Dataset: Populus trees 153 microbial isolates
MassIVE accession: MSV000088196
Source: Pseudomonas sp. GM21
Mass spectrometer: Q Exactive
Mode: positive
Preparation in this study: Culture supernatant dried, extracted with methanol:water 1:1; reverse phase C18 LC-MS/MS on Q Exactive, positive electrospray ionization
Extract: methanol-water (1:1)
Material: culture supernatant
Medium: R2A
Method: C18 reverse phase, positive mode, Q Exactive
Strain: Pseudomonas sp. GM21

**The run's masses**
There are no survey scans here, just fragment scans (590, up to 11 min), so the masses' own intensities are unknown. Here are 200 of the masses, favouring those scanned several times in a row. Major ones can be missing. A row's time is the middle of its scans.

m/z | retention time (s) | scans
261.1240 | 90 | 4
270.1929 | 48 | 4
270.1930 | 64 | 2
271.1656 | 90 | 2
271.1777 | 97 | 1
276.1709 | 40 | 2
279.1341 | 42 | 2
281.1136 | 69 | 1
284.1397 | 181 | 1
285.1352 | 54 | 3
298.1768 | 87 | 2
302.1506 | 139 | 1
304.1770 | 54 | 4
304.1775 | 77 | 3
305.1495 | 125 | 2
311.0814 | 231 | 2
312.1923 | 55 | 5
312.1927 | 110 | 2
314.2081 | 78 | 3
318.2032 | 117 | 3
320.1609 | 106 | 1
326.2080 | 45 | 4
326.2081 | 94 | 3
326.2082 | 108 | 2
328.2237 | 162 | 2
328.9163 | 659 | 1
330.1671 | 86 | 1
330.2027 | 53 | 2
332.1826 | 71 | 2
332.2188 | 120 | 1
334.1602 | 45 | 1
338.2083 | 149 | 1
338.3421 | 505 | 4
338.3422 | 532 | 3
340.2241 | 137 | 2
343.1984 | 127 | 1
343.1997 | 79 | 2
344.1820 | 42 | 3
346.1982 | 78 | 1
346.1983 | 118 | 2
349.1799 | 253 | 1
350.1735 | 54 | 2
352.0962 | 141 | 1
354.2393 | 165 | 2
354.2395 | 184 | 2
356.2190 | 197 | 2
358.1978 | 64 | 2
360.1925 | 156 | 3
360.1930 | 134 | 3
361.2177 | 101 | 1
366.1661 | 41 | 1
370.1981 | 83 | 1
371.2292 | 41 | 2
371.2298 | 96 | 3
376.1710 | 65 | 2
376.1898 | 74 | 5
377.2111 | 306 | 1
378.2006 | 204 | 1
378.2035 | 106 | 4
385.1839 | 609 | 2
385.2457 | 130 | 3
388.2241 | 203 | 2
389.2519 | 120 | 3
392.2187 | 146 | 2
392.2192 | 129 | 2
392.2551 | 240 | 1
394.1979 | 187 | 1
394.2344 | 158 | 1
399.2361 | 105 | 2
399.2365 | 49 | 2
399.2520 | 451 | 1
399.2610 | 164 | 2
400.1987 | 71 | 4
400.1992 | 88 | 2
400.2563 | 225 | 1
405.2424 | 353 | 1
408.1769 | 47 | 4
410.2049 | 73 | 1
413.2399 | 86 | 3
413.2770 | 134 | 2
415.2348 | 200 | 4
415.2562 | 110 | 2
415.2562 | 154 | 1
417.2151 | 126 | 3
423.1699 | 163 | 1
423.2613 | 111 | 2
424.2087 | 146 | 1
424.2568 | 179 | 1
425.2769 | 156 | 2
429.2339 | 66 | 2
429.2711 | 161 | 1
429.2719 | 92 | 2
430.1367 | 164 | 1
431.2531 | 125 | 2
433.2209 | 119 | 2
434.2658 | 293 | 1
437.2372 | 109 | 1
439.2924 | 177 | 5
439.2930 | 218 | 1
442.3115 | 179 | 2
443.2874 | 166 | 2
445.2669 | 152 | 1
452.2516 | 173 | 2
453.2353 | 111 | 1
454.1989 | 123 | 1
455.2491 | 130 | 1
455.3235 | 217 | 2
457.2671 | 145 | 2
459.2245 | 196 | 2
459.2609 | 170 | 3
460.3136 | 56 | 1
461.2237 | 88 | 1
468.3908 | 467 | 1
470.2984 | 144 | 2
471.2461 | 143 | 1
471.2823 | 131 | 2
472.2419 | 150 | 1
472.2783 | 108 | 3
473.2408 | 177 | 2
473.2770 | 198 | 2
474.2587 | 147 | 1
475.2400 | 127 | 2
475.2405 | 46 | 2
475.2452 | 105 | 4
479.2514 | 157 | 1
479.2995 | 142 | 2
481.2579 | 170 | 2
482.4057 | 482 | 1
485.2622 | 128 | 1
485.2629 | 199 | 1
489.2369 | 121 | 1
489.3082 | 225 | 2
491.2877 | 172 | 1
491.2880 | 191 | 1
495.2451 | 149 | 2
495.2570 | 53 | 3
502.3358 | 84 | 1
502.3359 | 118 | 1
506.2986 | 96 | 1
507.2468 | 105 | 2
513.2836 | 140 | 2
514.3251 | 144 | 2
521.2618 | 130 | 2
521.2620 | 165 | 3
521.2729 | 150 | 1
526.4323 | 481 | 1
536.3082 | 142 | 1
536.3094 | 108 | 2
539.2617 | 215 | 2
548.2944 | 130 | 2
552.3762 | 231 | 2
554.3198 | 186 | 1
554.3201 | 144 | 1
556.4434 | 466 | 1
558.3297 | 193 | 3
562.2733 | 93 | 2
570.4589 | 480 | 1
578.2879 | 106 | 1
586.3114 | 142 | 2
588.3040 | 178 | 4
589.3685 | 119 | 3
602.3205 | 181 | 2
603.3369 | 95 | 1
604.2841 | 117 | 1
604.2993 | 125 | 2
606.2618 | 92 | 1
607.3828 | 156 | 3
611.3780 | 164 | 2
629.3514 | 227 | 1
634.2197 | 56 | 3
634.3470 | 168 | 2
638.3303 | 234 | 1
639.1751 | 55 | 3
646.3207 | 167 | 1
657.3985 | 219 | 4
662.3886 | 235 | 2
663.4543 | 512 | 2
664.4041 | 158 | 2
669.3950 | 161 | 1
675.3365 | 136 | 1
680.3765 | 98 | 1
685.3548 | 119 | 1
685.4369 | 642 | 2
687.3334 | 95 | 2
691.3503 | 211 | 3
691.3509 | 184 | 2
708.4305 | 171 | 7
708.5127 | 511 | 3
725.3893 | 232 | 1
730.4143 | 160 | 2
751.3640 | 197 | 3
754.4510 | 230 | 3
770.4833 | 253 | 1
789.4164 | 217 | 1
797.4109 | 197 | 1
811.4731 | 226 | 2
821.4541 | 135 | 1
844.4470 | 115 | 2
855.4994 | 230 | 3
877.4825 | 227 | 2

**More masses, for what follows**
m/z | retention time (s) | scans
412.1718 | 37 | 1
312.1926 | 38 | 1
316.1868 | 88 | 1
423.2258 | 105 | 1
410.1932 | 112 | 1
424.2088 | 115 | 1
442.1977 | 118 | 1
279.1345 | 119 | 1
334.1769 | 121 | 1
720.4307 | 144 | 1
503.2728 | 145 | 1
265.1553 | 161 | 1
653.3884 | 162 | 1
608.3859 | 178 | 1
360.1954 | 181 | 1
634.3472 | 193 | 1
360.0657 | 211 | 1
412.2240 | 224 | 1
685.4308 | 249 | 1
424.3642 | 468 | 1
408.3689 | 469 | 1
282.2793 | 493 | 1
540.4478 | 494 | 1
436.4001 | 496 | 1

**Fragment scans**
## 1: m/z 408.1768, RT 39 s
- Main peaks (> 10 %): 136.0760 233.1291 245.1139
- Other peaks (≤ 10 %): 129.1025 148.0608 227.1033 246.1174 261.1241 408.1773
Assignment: [M+H]+ of C19H25N3O7; probably Tyr-Pro-Glu, NC(Cc1ccc(O)cc1)C(=O)N1CCCC1C(=O)NC(CCC(=O)O)C(=O)O or a near isomer. Likely class: Polypeptides.
Peak formulas, by exact mass: 408.1773 C19H26N3O7+ (precursor) | 261.1241 C14H17N2O3+ (loss of C5H9NO4) | 245.1139 C10H17N2O5+ (loss of C9H9NO2) | 233.1291 C13H17N2O2+ (loss of C6H9NO5) | 227.1033 C10H15N2O4+ (loss of C9H11NO3) | 148.0608 C5H10NO4+ | 136.0760 C8H10NO+

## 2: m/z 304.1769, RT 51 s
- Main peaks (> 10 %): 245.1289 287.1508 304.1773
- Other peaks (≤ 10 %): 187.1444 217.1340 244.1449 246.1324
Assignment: Tentatively N=C(N)NCCCC1NC(=O)C(Cc2ccccc2)NC1=O or a related isomer (C15H21N5O2, [M+H]+). Likely class: Carboxylic acids and derivatives.
Peak formulas, by exact mass: 304.1773 C15H22N5O2+ (precursor) | 287.1508 C15H19N4O2+ (loss of NH3) | 245.1289 C14H17N2O2+ (loss of CH5N3) | 244.1449 C14H18N3O+ (loss of CH4N2O) | 217.1340 C13H17N2O+ (loss of C2H5N3O) | 187.1444 C9H19N2O2+ (loss of C6H3N3)

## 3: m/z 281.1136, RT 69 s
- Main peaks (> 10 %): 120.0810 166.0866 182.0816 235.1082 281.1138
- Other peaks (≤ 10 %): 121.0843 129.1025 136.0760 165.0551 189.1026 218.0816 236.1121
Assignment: Formula C13H16N2O5, ion [M+H]+. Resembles Asp-Phe (NC(CC(=O)O)C(=O)NC(Cc1ccccc1)C(=O)O) but not peak for peak; possibly an isomer. (Organic acids and derivatives > Carboxylic acids and derivatives).
Peak formulas, by exact mass: 281.1138 C13H17N2O5+ (precursor) | 235.1082 C12H15N2O3+ (loss of CH2O2) | 166.0866 C9H12NO2+ (loss of C4H5NO3)

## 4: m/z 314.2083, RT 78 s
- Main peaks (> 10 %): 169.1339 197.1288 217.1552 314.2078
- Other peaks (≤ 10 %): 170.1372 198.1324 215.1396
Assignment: [M+H]+ of C15H27N3O4; probably Pro-Val-Val, CC(C)C(NC(=O)C(NC(=O)C1CCCN1)C(C)C)C(=O)O or a near isomer. Likely class: Polypeptides.
Peak formulas, by exact mass: 314.2078 C15H28N3O4+ (precursor) | 217.1552 C10H21N2O3+ (loss of C5H7NO) | 215.1396 C10H19N2O3+ (loss of C5H9NO) | 197.1288 C10H17N2O2+ (loss of C5H11NO2) | 169.1339 C9H17N2O+ (loss of C6H11NO3)

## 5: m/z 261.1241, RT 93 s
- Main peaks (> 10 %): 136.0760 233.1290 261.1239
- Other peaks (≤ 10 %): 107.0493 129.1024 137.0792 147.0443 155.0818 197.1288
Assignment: Tentative: cyclo(tyrosyl-prolyl) (C14H16N2O3, [M+H]+), O=C1C(Cc2ccc(O)cc2)N=C(O)C2CCCN12, or a close isomer.
Peak formulas, by exact mass: 261.1239 C14H17N2O3+ (precursor) | 233.1290 C13H17N2O2+ (loss of CO) | 155.0818 C7H11N2O2+ (loss of C7H6O) | 147.0443 C9H7O2+ (loss of C5H10N2O) | 136.0760 C8H10NO+ (loss of C6H7NO2) | 107.0493 C7H7O+ (loss of C7H10N2O2)

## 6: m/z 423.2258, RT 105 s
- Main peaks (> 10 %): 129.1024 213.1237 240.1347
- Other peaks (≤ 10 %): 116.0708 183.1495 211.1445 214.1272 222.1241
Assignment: Tentatively Glu-Lys-Phe, NCCCCC(NC(=O)C(N)CCC(=O)O)C(=O)NC(Cc1ccccc1)C(=O)O or a related isomer (C20H30N4O6, [M+H]+).
Candidates for C20H30N4O6 [M+H]+, with the chance of each: Glu-Lys-Phe, NCCCCC(NC(=O)C(N)CCC(=O)O)C(=O)NC(Cc1ccccc1)C(=O)O, p=0.22 | something else, p=0.78
Peak formulas, by exact mass: 240.1347 C11H18N3O3+ (loss of C9H13NO3) | 222.1241 C11H16N3O2+ | 213.1237 C10H17N2O3+ | 211.1445 C11H19N2O2+ | 183.1495 C10H19N2O+ | 116.0708 C5H10NO2+

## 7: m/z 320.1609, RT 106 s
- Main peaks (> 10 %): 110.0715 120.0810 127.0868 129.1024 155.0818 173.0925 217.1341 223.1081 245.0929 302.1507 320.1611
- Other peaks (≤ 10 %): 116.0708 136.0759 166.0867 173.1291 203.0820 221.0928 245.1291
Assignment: Tentatively Pro-Gly-Phe, O=C(CNC(=O)C1CCCN1)NC(Cc1ccccc1)C(=O)O or a related isomer (C16H21N3O4, [M+H]+). Likely class: Polypeptides.
Peak formulas, by exact mass: 320.1611 C16H22N3O4+ (precursor) | 302.1507 C16H20N3O3+ (loss of H2O) | 245.1291 C14H17N2O2+ (loss of C2H5NO2) | 245.0929 C13H13N2O3+ (loss of C3H9NO) | 223.1081 C11H15N2O3+ (loss of C5H7NO) | 221.0928 C11H13N2O3+ (loss of C5H9NO) | 217.1341 C13H17N2O+ (loss of C3H5NO3) | 203.0820 C11H11N2O2+ (loss of C5H11NO2) | 173.1291 C8H17N2O2+ (loss of C8H5NO2) | 173.0925 C7H13N2O3+ (loss of C9H9NO) | 166.0867 C9H12NO2+ (loss of C7H10N2O2) | 155.0818 C7H11N2O2+ (loss of C9H11NO2) | 136.0759 C8H10NO+ (loss of C8H12N2O3) | 127.0868 C6H11N2O+ (loss of C10H11NO3) | 116.0708 C5H10NO2+ | 110.0715 C5H8N3+

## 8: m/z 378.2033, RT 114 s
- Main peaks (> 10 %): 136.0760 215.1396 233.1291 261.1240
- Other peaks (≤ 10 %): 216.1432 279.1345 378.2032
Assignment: [M+H]+ of C19H27N3O5; probably Tyr-Pro-Val, CC(C)C(NC(=O)C1CCCN1C(=O)C(N)Cc1ccc(O)cc1)C(=O)O or a near isomer. Likely class: Carboxylic acids and derivatives.
Peak formulas, by exact mass: 378.2032 C19H28N3O5+ (precursor) | 279.1345 C14H19N2O4+ (loss of C5H9NO) | 261.1240 C14H17N2O3+ (loss of C5H11NO2) | 233.1291 C13H17N2O2+ (loss of C6H11NO3) | 215.1396 C10H19N2O3+ (loss of C9H9NO2) | 136.0760 C8H10NO+

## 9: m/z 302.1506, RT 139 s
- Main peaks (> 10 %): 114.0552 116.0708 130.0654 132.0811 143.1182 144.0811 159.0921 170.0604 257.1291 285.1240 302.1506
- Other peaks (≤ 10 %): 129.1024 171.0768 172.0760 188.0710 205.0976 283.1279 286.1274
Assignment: C16H19N3O3, [M+H]+: trp-pro or an isomer (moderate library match). NC(Cc1c[nH]c2ccccc12)C(=O)N1CCCC1C(=O)O. (Carboxylic acids and derivatives).
Peak formulas, by exact mass: 302.1506 C16H20N3O3+ (precursor) | 285.1240 C16H17N2O3+ (loss of NH3) | 257.1291 C15H17N2O2+ (loss of CH3NO) | 170.0604 C11H8NO+ (loss of C5H12N2O2) | 159.0921 C10H11N2+ (loss of C6H9NO3) | 144.0811 C10H10N+ (loss of C6H10N2O3) | 132.0811 C9H10N+ (loss of C7H10N2O3)

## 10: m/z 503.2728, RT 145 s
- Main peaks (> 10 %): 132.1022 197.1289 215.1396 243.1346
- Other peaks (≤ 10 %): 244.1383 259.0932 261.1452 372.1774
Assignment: Tentatively CC(C)CC(N)C(=O)NC(CCC(=O)O)C(=O)NC(CCC(=O)O)C(=O)NC(CC(C)C)C(=O)O or a related isomer (C22H38N4O9, [M+H]+). Likely class: Polypeptides.
Candidates for C22H38N4O9 [M+H]+, with the chance of each: CC(C)CC(N)C(=O)NC(CCC(=O)O)C(=O)NC(CCC(=O)O)C(=O)NC(CC(C)C)C(=O)O, p=0.16 | something else, p=0.84
Peak formulas, by exact mass: 372.1774 C16H26N3O7+ (loss of C6H13NO2) | 261.1452 C11H21N2O5+ | 259.0932 C10H15N2O6+ | 243.1346 C11H19N2O4+ | 215.1396 C10H19N2O3+ | 197.1289 C10H17N2O2+ | 132.1022 C6H14NO2+

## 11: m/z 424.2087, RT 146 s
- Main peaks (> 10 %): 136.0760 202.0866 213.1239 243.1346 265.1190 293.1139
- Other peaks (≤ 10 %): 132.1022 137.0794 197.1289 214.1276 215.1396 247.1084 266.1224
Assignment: Tentatively Tyr-Leu-Glu, CC(C)CC(NC(=O)C(N)Cc1ccc(O)cc1)C(=O)NC(CCC(=O)O)C(=O)O or a related isomer (C20H29N3O7, [M+H]+).
Peak formulas, by exact mass: 293.1139 C14H17N2O5+ (loss of C6H13NO2) | 265.1190 C13H17N2O4+ (loss of C7H13NO3) | 247.1084 C13H15N2O3+ (loss of C7H15NO4) | 243.1346 C11H19N2O4+ (loss of C9H11NO3) | 215.1396 C10H19N2O3+ | 213.1239 C10H17N2O3+ | 202.0866 C12H12NO2+ | 197.1289 C10H17N2O2+ | 136.0760 C8H10NO+ | 132.1022 C6H14NO2+

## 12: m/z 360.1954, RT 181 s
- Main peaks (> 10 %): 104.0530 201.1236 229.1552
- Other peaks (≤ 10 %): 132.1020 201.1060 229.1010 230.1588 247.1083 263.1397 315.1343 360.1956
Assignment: Tentatively Met-Pro-Ile, CCC(C)C(NC(=O)C1CCCN1C(=O)C(N)CCSC)C(=O)O or a related isomer (C16H29N3O4S, [M+H]+).
Peak formulas, by exact mass: 360.1956 C16H30N3O4S+ (precursor) | 263.1397 C14H19N2O3+ | 229.1552 C11H21N2O3+ (loss of C5H9NOS) | 229.1010 C10H17N2O2S+ (loss of C6H13NO2) | 201.1236 C9H17N2O3+ (loss of C7H13NOS) | 201.1060 C9H17N2OS+ (loss of C7H13NO3) | 132.1020 C6H14NO2+ | 104.0530 C4H10NS+

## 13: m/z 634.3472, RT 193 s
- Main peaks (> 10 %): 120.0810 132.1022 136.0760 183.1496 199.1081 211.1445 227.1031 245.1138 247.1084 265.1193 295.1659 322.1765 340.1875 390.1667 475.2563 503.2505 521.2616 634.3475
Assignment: Tentatively CCC(C)C(NC(=O)C(Cc1ccc(O)cc1)NC(=O)C(CC(C)C)NC(=O)C1CCCN1C(=O)C(N)CCC(=O)O)C(=O)O or a related isomer (C31H47N5O9, [M+H]+). Likely class: Polypeptides.
Peak formulas, by exact mass: 634.3475 C31H48N5O9+ (precursor) | 521.2616 C25H37N4O8+ (loss of C6H11NO) | 503.2505 C25H35N4O7+ (loss of C6H13NO2) | 475.2563 C24H35N4O6+ (loss of C7H13NO3) | 390.1667 C19H24N3O6+ | 340.1875 C16H26N3O5+ | 322.1765 C16H24N3O4+ | 295.1659 C15H23N2O4+ | 265.1193 C13H17N2O4+ | 247.1084 C13H15N2O3+ | 245.1138 C10H17N2O5+ | 227.1031 C10H15N2O4+ | 211.1445 C11H19N2O2+ | 199.1081 C9H15N2O3+ | 183.1496 C10H19N2O+ | 136.0760 C8H10NO+ | 132.1022 C6H14NO2+

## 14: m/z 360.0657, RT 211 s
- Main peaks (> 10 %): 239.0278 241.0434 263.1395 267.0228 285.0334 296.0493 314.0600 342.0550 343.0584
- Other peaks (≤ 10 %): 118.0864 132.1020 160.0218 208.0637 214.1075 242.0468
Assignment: Likely Indolokine A8, O=C(O)CNC(=O)C1=NC(C(=O)O)=C(c2c[nH]c3ccccc23)SC1 (C16H13N3O5S, [M+H]+). Likely class: Carboxylic acids and derivatives.
Candidates for C16H13N3O5S [M+H]+, with the chance of each: Indolokine A8, O=C(O)CNC(=O)C1=NC(C(=O)O)=C(c2c[nH]c3ccccc23)SC1, p=0.73 | something else, p=0.27
Peak formulas, by exact mass: 342.0550 C16H12N3O4S+ (loss of H2O) | 314.0600 C15H12N3O3S+ (loss of CH2O2) | 296.0493 C15H10N3O2S+ (loss of CH2O2 + H2O) | 285.0334 C14H9N2O3S+ (loss of C2H5NO2) | 241.0434 C13H9N2OS+ (loss of C3H5NO4) | 239.0278 C13H7N2OS+ (loss of C3H7NO4) | 160.0218 C9H6NS+

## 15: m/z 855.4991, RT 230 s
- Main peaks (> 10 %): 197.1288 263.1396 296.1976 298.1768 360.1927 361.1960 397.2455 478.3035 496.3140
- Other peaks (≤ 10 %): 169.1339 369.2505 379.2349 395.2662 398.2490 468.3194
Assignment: Tentatively CC(C)C(NC(=O)C(NC(=O)C1CCCN1C(=O)C(N)C(C)O)C(C)C)C(=O)NC(C(=O)N1CCCC1C(=O)N1CCCC1C(=O)NC(Cc1ccccc1)C(=O)O)C(C)C or a related isomer (C43H66N8O10, [M+H]+). Likely class: Polypeptides.
Peak formulas, by exact mass: 478.3035 C24H40N5O5+ | 468.3194 C23H42N5O5+ | 296.1976 C15H26N3O3+ | 263.1396 C14H19N2O3+ | 197.1288 C10H17N2O2+ | 169.1339 C9H17N2O+

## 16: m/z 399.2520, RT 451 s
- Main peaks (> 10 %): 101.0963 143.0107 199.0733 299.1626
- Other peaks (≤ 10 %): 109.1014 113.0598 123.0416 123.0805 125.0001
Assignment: Tentative: Tri(butoxyethyl)phosphate (C18H39O7P, [M+H]+), CCCCOCCOP(=O)(OCCOCCCC)OCCOCCCC, or a close isomer. Class: Organic acids and derivatives > Organic phosphoric acids and derivatives.
Peak formulas, by exact mass: 299.1626 C12H28O6P+ (loss of C6H12O) | 199.0733 C6H16O5P+ | 143.0107 C2H8O5P+ | 125.0001 C2H6O4P+

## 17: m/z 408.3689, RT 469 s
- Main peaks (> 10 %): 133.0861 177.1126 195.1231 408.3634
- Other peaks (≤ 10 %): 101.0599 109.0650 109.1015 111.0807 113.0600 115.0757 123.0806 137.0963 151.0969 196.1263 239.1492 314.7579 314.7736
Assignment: Tentatively 2-[2-[2-(2-tetradecoxyethoxy)ethoxy]ethoxy]ethanol, CCCCCCCCCCCCCCOCCOCCOCCOCCO or a related isomer (C22H46O5, [M+NH4]+).
Peak formulas, by exact mass: 195.1231 C8H19O5+ | 151.0969 C6H15O4+ | 137.0963 C9H13O+ | 123.0806 C8H11O+ | 115.0757 C6H11O2+ | 113.0600 C6H9O2+ | 111.0807 C7H11O+ | 109.1015 C8H13+ | 109.0650 C7H9O+ | 101.0599 C5H9O2+

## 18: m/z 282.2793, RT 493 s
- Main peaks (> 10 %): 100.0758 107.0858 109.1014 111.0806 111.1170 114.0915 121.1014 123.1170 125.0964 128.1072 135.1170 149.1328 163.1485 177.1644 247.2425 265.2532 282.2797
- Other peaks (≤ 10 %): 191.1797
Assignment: Tentatively the lipid FA 18:1 amide (C18H35NO, [M+H]+).
Peak formulas, by exact mass: 282.2797 C18H36NO+ (precursor) | 265.2532 C18H33O+ (loss of NH3) | 247.2425 C18H31+ (loss of H2O + NH3) | 149.1328 C11H17+ | 135.1170 C10H15+ | 128.1072 C7H14NO+ (loss of C11H22) | 125.0964 C8H13O+ (loss of C10H23N) | 123.1170 C9H15+ (loss of C9H21NO) | 121.1014 C9H13+ | 114.0915 C6H12NO+ (loss of C12H24) | 111.1170 C8H15+ (loss of C10H21NO) | 111.0806 C7H11O+ (loss of C11H25N) | 109.1014 C8H13+ (loss of C10H23NO) | 107.0858 C8H11+ | 100.0758 C5H10NO+ (loss of C13H26)

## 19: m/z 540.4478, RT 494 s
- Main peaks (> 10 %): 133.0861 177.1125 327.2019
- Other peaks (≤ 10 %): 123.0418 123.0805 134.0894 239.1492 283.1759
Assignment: Tentatively CCCCCCCCCCCCCCOCCOCCOCCOCCOCCOCCOCCO or a related isomer (C28H58O8, [M+NH4]+). Likely class: Organooxygen compounds.
Peak formulas, by exact mass: 327.2019 C14H31O8+ | 283.1759 C12H27O7+ | 239.1492 C10H23O6+ | 123.0805 C8H11O+

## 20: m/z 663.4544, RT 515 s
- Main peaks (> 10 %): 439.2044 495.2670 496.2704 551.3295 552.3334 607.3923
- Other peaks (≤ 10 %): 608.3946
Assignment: Likely Tris(2,4-di-tert-butylphenyl)phosphate, CC(C)(C)c1ccc(OP(=O)(Oc2ccc(C(C)(C)C)cc2C(C)(C)C)Oc2ccc(C(C)(C)C)cc2C(C)(C)C)c(C(C)(C)C)c1 (C42H63O4P, [M+H]+).
Candidates for C42H63O4P [M+H]+, with the chance of each: Tris(2,4-di-tert-butylphenyl)phosphate, CC(C)(C)c1ccc(OP(=O)(Oc2ccc(C(C)(C)C)cc2C(C)(C)C)Oc2ccc(C(C)(C)C)cc2C(C)(C)C)c(C(C)(C)C)c1, p=0.83 | something else, p=0.17
Peak formulas, by exact mass: 607.3923 C38H56O4P+ (loss of C4H8) | 551.3295 C34H48O4P+ (loss of C8H16) | 495.2670 C30H40O4P+ (loss of C12H24) | 439.2044 C26H32O4P+

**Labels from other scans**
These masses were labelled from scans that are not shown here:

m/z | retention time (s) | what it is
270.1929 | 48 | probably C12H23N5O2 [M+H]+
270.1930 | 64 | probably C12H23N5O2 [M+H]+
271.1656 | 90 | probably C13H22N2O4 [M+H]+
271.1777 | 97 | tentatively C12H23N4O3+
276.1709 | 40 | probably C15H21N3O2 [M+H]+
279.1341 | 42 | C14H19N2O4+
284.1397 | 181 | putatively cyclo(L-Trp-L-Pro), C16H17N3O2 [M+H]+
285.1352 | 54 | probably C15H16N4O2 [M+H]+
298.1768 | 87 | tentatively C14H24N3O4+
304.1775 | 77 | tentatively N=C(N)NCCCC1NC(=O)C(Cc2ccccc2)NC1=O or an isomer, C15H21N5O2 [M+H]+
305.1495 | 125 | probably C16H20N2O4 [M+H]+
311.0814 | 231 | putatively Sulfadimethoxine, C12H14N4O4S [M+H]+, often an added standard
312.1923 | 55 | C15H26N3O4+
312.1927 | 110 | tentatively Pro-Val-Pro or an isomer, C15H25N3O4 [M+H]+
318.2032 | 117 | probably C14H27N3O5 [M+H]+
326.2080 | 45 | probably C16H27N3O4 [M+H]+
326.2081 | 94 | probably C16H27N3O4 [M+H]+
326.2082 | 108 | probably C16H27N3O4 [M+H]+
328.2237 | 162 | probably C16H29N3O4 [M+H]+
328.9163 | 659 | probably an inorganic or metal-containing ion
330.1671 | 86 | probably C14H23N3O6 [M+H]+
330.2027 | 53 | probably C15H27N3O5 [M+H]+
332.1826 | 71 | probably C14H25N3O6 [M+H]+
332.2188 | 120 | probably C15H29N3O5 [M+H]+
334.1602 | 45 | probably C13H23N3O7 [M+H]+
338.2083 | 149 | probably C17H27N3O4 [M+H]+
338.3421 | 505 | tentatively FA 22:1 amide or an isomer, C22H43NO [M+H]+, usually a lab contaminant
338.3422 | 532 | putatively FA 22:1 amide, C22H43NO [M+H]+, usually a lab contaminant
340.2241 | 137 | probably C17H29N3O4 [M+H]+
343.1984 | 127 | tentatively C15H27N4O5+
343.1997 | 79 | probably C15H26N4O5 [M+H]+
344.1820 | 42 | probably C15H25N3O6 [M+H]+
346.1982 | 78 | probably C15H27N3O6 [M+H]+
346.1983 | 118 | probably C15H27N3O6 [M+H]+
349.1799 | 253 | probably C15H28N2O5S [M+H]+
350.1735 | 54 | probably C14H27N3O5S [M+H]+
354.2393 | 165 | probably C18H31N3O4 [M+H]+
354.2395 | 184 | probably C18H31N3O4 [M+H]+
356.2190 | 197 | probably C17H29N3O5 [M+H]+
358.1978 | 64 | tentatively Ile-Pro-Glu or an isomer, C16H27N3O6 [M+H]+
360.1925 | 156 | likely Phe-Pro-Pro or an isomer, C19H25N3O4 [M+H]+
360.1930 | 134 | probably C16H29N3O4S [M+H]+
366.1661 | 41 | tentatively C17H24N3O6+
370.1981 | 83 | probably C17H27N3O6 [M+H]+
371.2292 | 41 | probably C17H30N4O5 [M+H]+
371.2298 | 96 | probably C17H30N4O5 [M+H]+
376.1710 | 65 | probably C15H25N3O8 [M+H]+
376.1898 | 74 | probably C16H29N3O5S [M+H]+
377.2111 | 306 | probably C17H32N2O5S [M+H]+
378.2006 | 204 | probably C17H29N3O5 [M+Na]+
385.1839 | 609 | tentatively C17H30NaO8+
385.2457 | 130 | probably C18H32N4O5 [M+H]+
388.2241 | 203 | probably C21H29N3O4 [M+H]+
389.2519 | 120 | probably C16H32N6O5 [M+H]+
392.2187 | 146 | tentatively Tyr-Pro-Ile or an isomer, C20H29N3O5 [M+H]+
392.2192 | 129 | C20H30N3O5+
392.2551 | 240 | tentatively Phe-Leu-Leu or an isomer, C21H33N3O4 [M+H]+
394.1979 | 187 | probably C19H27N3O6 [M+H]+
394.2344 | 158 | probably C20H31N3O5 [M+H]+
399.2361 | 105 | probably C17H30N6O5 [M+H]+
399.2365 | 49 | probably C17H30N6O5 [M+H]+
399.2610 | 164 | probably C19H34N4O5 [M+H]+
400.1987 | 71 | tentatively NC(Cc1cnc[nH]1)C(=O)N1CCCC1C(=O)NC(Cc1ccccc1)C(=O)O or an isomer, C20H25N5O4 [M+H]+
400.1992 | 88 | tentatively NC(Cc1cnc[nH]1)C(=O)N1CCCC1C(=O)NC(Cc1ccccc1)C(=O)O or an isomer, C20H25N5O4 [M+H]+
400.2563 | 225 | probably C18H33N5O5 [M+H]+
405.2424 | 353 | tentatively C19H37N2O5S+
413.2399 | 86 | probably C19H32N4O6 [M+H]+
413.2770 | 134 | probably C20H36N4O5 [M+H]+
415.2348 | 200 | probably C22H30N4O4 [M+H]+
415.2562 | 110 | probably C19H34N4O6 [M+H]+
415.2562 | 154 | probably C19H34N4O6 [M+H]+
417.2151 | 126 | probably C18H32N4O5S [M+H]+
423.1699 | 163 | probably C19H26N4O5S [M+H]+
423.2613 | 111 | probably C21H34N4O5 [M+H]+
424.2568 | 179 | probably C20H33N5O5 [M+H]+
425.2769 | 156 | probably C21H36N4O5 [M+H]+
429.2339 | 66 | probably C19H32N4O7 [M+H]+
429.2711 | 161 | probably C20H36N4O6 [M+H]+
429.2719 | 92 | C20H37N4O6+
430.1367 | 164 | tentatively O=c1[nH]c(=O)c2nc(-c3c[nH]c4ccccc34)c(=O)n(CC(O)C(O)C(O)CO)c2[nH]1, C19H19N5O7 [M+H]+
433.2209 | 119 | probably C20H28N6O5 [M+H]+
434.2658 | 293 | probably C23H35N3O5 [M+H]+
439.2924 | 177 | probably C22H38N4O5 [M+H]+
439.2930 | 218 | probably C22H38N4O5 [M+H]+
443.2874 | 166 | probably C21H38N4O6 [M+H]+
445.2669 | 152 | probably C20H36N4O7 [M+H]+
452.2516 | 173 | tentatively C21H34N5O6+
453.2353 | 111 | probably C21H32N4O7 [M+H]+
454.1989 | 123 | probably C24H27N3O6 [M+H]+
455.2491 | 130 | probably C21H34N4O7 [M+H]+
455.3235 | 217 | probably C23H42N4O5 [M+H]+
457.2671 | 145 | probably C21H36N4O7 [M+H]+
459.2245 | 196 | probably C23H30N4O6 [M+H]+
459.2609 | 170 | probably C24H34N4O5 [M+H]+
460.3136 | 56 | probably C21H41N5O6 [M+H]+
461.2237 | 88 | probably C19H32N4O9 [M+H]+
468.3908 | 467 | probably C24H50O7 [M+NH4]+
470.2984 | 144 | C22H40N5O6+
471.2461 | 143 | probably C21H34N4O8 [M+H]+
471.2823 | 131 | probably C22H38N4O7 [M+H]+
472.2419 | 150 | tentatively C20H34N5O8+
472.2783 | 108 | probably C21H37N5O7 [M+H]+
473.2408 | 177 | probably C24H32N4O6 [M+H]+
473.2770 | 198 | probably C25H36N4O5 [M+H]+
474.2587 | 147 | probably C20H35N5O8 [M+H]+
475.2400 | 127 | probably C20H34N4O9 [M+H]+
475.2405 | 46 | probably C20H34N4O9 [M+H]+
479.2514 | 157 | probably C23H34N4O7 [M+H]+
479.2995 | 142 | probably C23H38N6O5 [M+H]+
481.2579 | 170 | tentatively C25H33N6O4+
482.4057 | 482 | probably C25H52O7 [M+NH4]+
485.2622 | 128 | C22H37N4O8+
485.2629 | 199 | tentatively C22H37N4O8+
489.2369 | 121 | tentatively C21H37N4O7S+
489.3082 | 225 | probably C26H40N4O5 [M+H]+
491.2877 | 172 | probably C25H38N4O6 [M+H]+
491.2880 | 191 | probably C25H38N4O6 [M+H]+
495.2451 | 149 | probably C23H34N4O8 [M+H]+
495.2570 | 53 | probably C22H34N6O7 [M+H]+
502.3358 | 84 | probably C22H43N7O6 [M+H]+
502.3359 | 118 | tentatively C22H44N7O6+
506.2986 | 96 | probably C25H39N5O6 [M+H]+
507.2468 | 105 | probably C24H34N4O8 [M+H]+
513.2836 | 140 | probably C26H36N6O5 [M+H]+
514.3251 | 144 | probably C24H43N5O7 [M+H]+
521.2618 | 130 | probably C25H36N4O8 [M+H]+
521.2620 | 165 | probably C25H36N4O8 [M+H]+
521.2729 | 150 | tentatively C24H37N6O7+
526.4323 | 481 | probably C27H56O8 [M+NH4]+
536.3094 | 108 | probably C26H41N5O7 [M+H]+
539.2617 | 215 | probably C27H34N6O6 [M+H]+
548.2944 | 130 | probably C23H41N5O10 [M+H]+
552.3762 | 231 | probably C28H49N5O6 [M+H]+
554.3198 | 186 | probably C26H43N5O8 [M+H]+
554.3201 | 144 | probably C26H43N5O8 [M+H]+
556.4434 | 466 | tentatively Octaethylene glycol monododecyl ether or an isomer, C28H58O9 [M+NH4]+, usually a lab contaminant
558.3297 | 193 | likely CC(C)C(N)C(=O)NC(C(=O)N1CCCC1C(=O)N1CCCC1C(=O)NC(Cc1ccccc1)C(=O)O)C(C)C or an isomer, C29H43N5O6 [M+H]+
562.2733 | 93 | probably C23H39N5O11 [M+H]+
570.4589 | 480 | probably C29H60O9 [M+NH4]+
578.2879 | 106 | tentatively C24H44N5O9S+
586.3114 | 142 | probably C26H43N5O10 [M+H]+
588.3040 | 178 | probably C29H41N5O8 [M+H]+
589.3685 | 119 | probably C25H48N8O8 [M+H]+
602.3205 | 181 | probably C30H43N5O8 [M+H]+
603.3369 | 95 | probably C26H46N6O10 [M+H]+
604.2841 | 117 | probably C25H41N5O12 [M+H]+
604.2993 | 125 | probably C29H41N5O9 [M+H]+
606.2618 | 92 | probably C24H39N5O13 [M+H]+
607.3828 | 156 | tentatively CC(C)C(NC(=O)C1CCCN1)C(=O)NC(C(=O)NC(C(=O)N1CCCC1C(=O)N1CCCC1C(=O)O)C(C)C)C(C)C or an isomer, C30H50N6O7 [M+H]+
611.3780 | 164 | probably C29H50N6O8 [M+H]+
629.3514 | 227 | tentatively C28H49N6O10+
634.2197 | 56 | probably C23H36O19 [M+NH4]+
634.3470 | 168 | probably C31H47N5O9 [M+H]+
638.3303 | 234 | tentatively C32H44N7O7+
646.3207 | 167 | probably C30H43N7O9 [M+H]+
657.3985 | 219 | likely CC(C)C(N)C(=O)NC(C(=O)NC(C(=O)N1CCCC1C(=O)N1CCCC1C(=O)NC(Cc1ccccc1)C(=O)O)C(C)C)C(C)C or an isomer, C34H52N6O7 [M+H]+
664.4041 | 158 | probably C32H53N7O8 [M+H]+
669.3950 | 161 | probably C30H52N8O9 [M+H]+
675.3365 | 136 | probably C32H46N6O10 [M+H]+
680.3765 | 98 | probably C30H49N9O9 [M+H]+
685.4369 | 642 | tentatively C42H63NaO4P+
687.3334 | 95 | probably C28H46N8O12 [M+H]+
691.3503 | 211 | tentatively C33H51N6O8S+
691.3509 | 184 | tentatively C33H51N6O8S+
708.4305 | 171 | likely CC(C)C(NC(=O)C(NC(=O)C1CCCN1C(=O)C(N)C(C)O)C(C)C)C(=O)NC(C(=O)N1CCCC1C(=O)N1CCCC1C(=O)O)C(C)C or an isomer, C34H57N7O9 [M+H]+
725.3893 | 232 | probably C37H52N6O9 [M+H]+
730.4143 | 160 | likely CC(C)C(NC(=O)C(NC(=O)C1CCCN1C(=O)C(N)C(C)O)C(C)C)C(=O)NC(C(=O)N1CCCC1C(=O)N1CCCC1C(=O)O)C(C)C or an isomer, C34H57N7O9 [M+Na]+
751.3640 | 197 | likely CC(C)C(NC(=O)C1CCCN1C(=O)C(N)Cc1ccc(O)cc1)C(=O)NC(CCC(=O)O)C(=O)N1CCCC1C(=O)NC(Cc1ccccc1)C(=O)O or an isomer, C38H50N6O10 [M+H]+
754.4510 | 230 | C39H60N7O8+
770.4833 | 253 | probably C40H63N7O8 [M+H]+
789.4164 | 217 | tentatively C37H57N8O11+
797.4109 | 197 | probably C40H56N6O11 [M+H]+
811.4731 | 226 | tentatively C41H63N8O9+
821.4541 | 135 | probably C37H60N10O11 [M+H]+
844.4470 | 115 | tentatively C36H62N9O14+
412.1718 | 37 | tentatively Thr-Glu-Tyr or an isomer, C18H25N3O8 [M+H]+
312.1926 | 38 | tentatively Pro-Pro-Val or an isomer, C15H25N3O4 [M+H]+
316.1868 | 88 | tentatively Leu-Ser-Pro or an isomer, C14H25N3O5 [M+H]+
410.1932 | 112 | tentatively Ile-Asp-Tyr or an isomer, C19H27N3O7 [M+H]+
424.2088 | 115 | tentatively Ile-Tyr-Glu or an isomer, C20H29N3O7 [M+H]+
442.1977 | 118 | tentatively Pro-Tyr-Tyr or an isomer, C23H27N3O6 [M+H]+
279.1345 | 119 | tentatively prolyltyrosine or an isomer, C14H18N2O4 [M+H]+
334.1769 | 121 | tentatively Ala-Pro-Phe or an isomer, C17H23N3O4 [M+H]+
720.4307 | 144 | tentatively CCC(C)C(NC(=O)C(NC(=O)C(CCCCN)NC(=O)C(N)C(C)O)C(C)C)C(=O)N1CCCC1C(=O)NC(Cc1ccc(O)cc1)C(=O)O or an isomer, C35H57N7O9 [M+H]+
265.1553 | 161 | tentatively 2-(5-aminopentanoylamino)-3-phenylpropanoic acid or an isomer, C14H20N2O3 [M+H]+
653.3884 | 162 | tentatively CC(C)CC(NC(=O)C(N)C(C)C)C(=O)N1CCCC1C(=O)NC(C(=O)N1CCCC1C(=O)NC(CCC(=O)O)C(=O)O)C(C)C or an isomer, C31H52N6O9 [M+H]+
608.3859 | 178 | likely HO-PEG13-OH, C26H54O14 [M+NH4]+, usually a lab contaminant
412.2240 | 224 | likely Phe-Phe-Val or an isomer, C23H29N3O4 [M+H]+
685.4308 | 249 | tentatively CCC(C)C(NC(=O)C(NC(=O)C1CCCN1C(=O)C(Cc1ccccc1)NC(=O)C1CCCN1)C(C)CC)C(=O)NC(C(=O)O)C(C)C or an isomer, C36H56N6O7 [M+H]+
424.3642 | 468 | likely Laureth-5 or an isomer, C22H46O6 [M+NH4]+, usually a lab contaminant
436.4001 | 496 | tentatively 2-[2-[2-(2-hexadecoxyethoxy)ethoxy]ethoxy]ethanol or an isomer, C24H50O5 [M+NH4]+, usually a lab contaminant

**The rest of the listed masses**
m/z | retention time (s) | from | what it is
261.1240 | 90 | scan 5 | tentatively cyclo(tyrosyl-prolyl) or an isomer, C14H16N2O3 [M+H]+
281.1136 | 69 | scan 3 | tentatively Asp-Phe or an isomer, C13H16N2O5 [M+H]+
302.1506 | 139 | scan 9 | tentatively trp-pro or an isomer, C16H19N3O3 [M+H]+
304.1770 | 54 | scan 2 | tentatively N=C(N)NCCCC1NC(=O)C(Cc2ccccc2)NC1=O or an isomer, C15H21N5O2 [M+H]+
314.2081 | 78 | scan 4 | likely Pro-Val-Val or an isomer, C15H27N3O4 [M+H]+
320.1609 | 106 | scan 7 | tentatively Pro-Gly-Phe or an isomer, C16H21N3O4 [M+H]+
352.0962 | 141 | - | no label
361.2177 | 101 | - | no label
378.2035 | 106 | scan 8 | likely Tyr-Pro-Val or an isomer, C19H27N3O5 [M+H]+
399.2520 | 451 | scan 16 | tentatively Tri(butoxyethyl)phosphate or an isomer, C18H39O7P [M+H]+, usually a lab contaminant
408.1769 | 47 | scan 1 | likely Tyr-Pro-Glu or an isomer, C19H25N3O7 [M+H]+
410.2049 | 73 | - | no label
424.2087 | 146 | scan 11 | tentatively Tyr-Leu-Glu or an isomer, C20H29N3O7 [M+H]+
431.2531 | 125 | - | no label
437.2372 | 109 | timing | probably [M+Na]+ of the molecule that gives 415.2562 (C19H34N4O6)
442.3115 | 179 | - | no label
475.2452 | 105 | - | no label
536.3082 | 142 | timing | probably [M+Na]+ of the molecule that gives 514.3251 (C24H43N5O7)
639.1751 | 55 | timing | probably [M+Na]+ of the molecule that gives 634.2197 (C23H36O19)
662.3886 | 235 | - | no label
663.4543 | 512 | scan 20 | likely Tris(2,4-di-tert-butylphenyl)phosphate, C42H63O4P [M+H]+, usually a lab contaminant
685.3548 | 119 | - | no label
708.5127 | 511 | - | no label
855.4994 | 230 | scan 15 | tentatively CC(C)C(NC(=O)C(NC(=O)C1CCCN1C(=O)C(N)C(C)O)C(C)C)C(=O)NC(C(=O)N1CCCC1C(=O)N1CCCC1C(=O)NC(Cc1ccccc1)C(=O)O)C(C)C or an isomer, C43H66N8O10 [M+H]+
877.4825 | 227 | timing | probably [M+Na]+ of the molecule that gives 855.4994 (C43H66N8O10)
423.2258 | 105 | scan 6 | tentatively Glu-Lys-Phe or an isomer, C20H30N4O6 [M+H]+
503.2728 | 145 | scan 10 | tentatively CC(C)CC(N)C(=O)NC(CCC(=O)O)C(=O)NC(CCC(=O)O)C(=O)NC(CC(C)C)C(=O)O or an isomer, C22H38N4O9 [M+H]+
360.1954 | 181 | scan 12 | tentatively Met-Pro-Ile or an isomer, C16H29N3O4S [M+H]+
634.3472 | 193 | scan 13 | tentatively CCC(C)C(NC(=O)C(Cc1ccc(O)cc1)NC(=O)C(CC(C)C)NC(=O)C1CCCN1C(=O)C(N)CCC(=O)O)C(=O)O or an isomer, C31H47N5O9 [M+H]+
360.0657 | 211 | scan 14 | likely Indolokine A8, C16H13N3O5S [M+H]+
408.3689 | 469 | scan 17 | tentatively 2-[2-[2-(2-tetradecoxyethoxy)ethoxy]ethoxy]ethanol or an isomer, C22H46O5 [M+NH4]+, usually a lab contaminant
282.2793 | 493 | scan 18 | tentatively FA 18:1 amide, C18H35NO [M+H]+, usually a lab contaminant
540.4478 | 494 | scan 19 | tentatively CCCCCCCCCCCCCCOCCOCCOCCOCCOCCOCCOCCO or an isomer, C28H58O8 [M+NH4]+, usually a lab contaminant

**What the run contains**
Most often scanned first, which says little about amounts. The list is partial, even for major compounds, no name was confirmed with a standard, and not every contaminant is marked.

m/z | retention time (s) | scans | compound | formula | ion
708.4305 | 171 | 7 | likely CC(C)C(NC(=O)C(NC(=O)C1CCCN1C(=O)C(N)C(C)O)C(C)C)C(=O)NC(C(=O)N1CCCC1C(=O)N1CCCC1C(=O)O)C(C)C or an isomer | C34H57N7O9 | [M+H]+
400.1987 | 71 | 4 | tentatively NC(Cc1cnc[nH]1)C(=O)N1CCCC1C(=O)NC(Cc1ccccc1)C(=O)O or an isomer | C20H25N5O4 | [M+H]+
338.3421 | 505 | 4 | tentatively FA 22:1 amide or an isomer, usually a lab contaminant | C22H43NO | [M+H]+
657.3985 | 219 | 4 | likely CC(C)C(N)C(=O)NC(C(=O)NC(C(=O)N1CCCC1C(=O)N1CCCC1C(=O)NC(Cc1ccccc1)C(=O)O)C(C)C)C(C)C or an isomer | C34H52N6O7 | [M+H]+
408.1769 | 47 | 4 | likely Tyr-Pro-Glu or an isomer | C19H25N3O7 | [M+H]+
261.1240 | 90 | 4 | tentatively cyclo(tyrosyl-prolyl) or an isomer | C14H16N2O3 | [M+H]+
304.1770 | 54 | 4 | tentatively N=C(N)NCCCC1NC(=O)C(Cc2ccccc2)NC1=O or an isomer | C15H21N5O2 | [M+H]+
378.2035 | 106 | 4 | likely Tyr-Pro-Val or an isomer | C19H27N3O5 | [M+H]+
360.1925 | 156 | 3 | likely Phe-Pro-Pro or an isomer | C19H25N3O4 | [M+H]+
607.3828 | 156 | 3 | tentatively CC(C)C(NC(=O)C1CCCN1)C(=O)NC(C(=O)NC(C(=O)N1CCCC1C(=O)N1CCCC1C(=O)O)C(C)C)C(C)C or an isomer | C30H50N6O7 | [M+H]+
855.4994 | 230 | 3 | tentatively CC(C)C(NC(=O)C(NC(=O)C1CCCN1C(=O)C(N)C(C)O)C(C)C)C(=O)NC(C(=O)N1CCCC1C(=O)N1CCCC1C(=O)NC(Cc1ccccc1)C(=O)O)C(C)C or an isomer | C43H66N8O10 | [M+H]+
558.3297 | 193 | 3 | likely CC(C)C(N)C(=O)NC(C(=O)N1CCCC1C(=O)N1CCCC1C(=O)NC(Cc1ccccc1)C(=O)O)C(C)C or an isomer | C29H43N5O6 | [M+H]+
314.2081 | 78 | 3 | likely Pro-Val-Val or an isomer | C15H27N3O4 | [M+H]+
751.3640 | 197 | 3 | likely CC(C)C(NC(=O)C1CCCN1C(=O)C(N)Cc1ccc(O)cc1)C(=O)NC(CCC(=O)O)C(=O)N1CCCC1C(=O)NC(Cc1ccccc1)C(=O)O or an isomer | C38H50N6O10 | [M+H]+
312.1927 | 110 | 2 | tentatively Pro-Val-Pro or an isomer | C15H25N3O4 | [M+H]+
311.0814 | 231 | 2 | putatively Sulfadimethoxine, often an added standard | C12H14N4O4S | [M+H]+
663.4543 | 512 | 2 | likely Tris(2,4-di-tert-butylphenyl)phosphate, usually a lab contaminant | C42H63O4P | [M+H]+
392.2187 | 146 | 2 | tentatively Tyr-Pro-Ile or an isomer | C20H29N3O5 | [M+H]+
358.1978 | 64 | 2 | tentatively Ile-Pro-Glu or an isomer | C16H27N3O6 | [M+H]+
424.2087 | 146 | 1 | tentatively Tyr-Leu-Glu or an isomer | C20H29N3O7 | [M+H]+
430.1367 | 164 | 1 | tentatively O=c1[nH]c(=O)c2nc(-c3c[nH]c4ccccc34)c(=O)n(CC(O)C(O)C(O)CO)c2[nH]1 | C19H19N5O7 | [M+H]+
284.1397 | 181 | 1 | putatively cyclo(L-Trp-L-Pro) | C16H17N3O2 | [M+H]+
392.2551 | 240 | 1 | tentatively Phe-Leu-Leu or an isomer | C21H33N3O4 | [M+H]+
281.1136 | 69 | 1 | tentatively Asp-Phe or an isomer | C13H16N2O5 | [M+H]+
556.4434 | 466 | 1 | tentatively Octaethylene glycol monododecyl ether or an isomer, usually a lab contaminant | C28H58O9 | [M+NH4]+
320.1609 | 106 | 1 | tentatively Pro-Gly-Phe or an isomer | C16H21N3O4 | [M+H]+
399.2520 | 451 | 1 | tentatively Tri(butoxyethyl)phosphate or an isomer, usually a lab contaminant | C18H39O7P | [M+H]+
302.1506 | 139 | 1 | tentatively trp-pro or an isomer | C16H19N3O3 | [M+H]+
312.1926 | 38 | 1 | tentatively Pro-Pro-Val or an isomer | C15H25N3O4 | [M+H]+
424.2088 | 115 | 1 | tentatively Ile-Tyr-Glu or an isomer | C20H29N3O7 | [M+H]+
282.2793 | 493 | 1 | tentatively FA 18:1 amide, usually a lab contaminant | C18H35NO | [M+H]+
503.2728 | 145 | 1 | tentatively CC(C)CC(N)C(=O)NC(CCC(=O)O)C(=O)NC(CCC(=O)O)C(=O)NC(CC(C)C)C(=O)O or an isomer | C22H38N4O9 | [M+H]+
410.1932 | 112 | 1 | tentatively Ile-Asp-Tyr or an isomer | C19H27N3O7 | [M+H]+
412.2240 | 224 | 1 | likely Phe-Phe-Val or an isomer | C23H29N3O4 | [M+H]+
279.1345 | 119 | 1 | tentatively prolyltyrosine or an isomer | C14H18N2O4 | [M+H]+
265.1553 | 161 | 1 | tentatively 2-(5-aminopentanoylamino)-3-phenylpropanoic acid or an isomer | C14H20N2O3 | [M+H]+
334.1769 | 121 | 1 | tentatively Ala-Pro-Phe or an isomer | C17H23N3O4 | [M+H]+
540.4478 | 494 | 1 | tentatively CCCCCCCCCCCCCCOCCOCCOCCOCCOCCOCCOCCO or an isomer, usually a lab contaminant | C28H58O8 | [M+NH4]+
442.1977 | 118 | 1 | tentatively Pro-Tyr-Tyr or an isomer | C23H27N3O6 | [M+H]+
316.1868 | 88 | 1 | tentatively Leu-Ser-Pro or an isomer | C14H25N3O5 | [M+H]+
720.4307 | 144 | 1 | tentatively CCC(C)C(NC(=O)C(NC(=O)C(CCCCN)NC(=O)C(N)C(C)O)C(C)C)C(=O)N1CCCC1C(=O)NC(Cc1ccc(O)cc1)C(=O)O or an isomer | C35H57N7O9 | [M+H]+
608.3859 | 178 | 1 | likely HO-PEG13-OH, usually a lab contaminant | C26H54O14 | [M+NH4]+
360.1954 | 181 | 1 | tentatively Met-Pro-Ile or an isomer | C16H29N3O4S | [M+H]+
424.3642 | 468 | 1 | likely Laureth-5 or an isomer, usually a lab contaminant | C22H46O6 | [M+NH4]+
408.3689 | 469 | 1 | tentatively 2-[2-[2-(2-tetradecoxyethoxy)ethoxy]ethoxy]ethanol or an isomer, usually a lab contaminant | C22H46O5 | [M+NH4]+
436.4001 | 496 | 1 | tentatively 2-[2-[2-(2-hexadecoxyethoxy)ethoxy]ethoxy]ethanol or an isomer, usually a lab contaminant | C24H50O5 | [M+NH4]+
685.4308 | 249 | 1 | tentatively CCC(C)C(NC(=O)C(NC(=O)C1CCCN1C(=O)C(Cc1ccccc1)NC(=O)C1CCCN1)C(C)CC)C(=O)NC(C(=O)O)C(C)C or an isomer | C36H56N6O7 | [M+H]+
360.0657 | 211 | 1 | likely Indolokine A8 | C16H13N3O5S | [M+H]+
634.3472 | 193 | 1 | tentatively CCC(C)C(NC(=O)C(Cc1ccc(O)cc1)NC(=O)C(CC(C)C)NC(=O)C1CCCN1C(=O)C(N)CCC(=O)O)C(=O)O or an isomer | C31H47N5O9 | [M+H]+
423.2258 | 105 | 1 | tentatively Glu-Lys-Phe or an isomer | C20H30N4O6 | [M+H]+
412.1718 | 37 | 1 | tentatively Thr-Glu-Tyr or an isomer | C18H25N3O8 | [M+H]+
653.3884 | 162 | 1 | tentatively CC(C)CC(NC(=O)C(N)C(C)C)C(=O)N1CCCC1C(=O)NC(C(=O)N1CCCC1C(=O)NC(CCC(=O)O)C(=O)O)C(C)C or an isomer | C31H52N6O9 | [M+H]+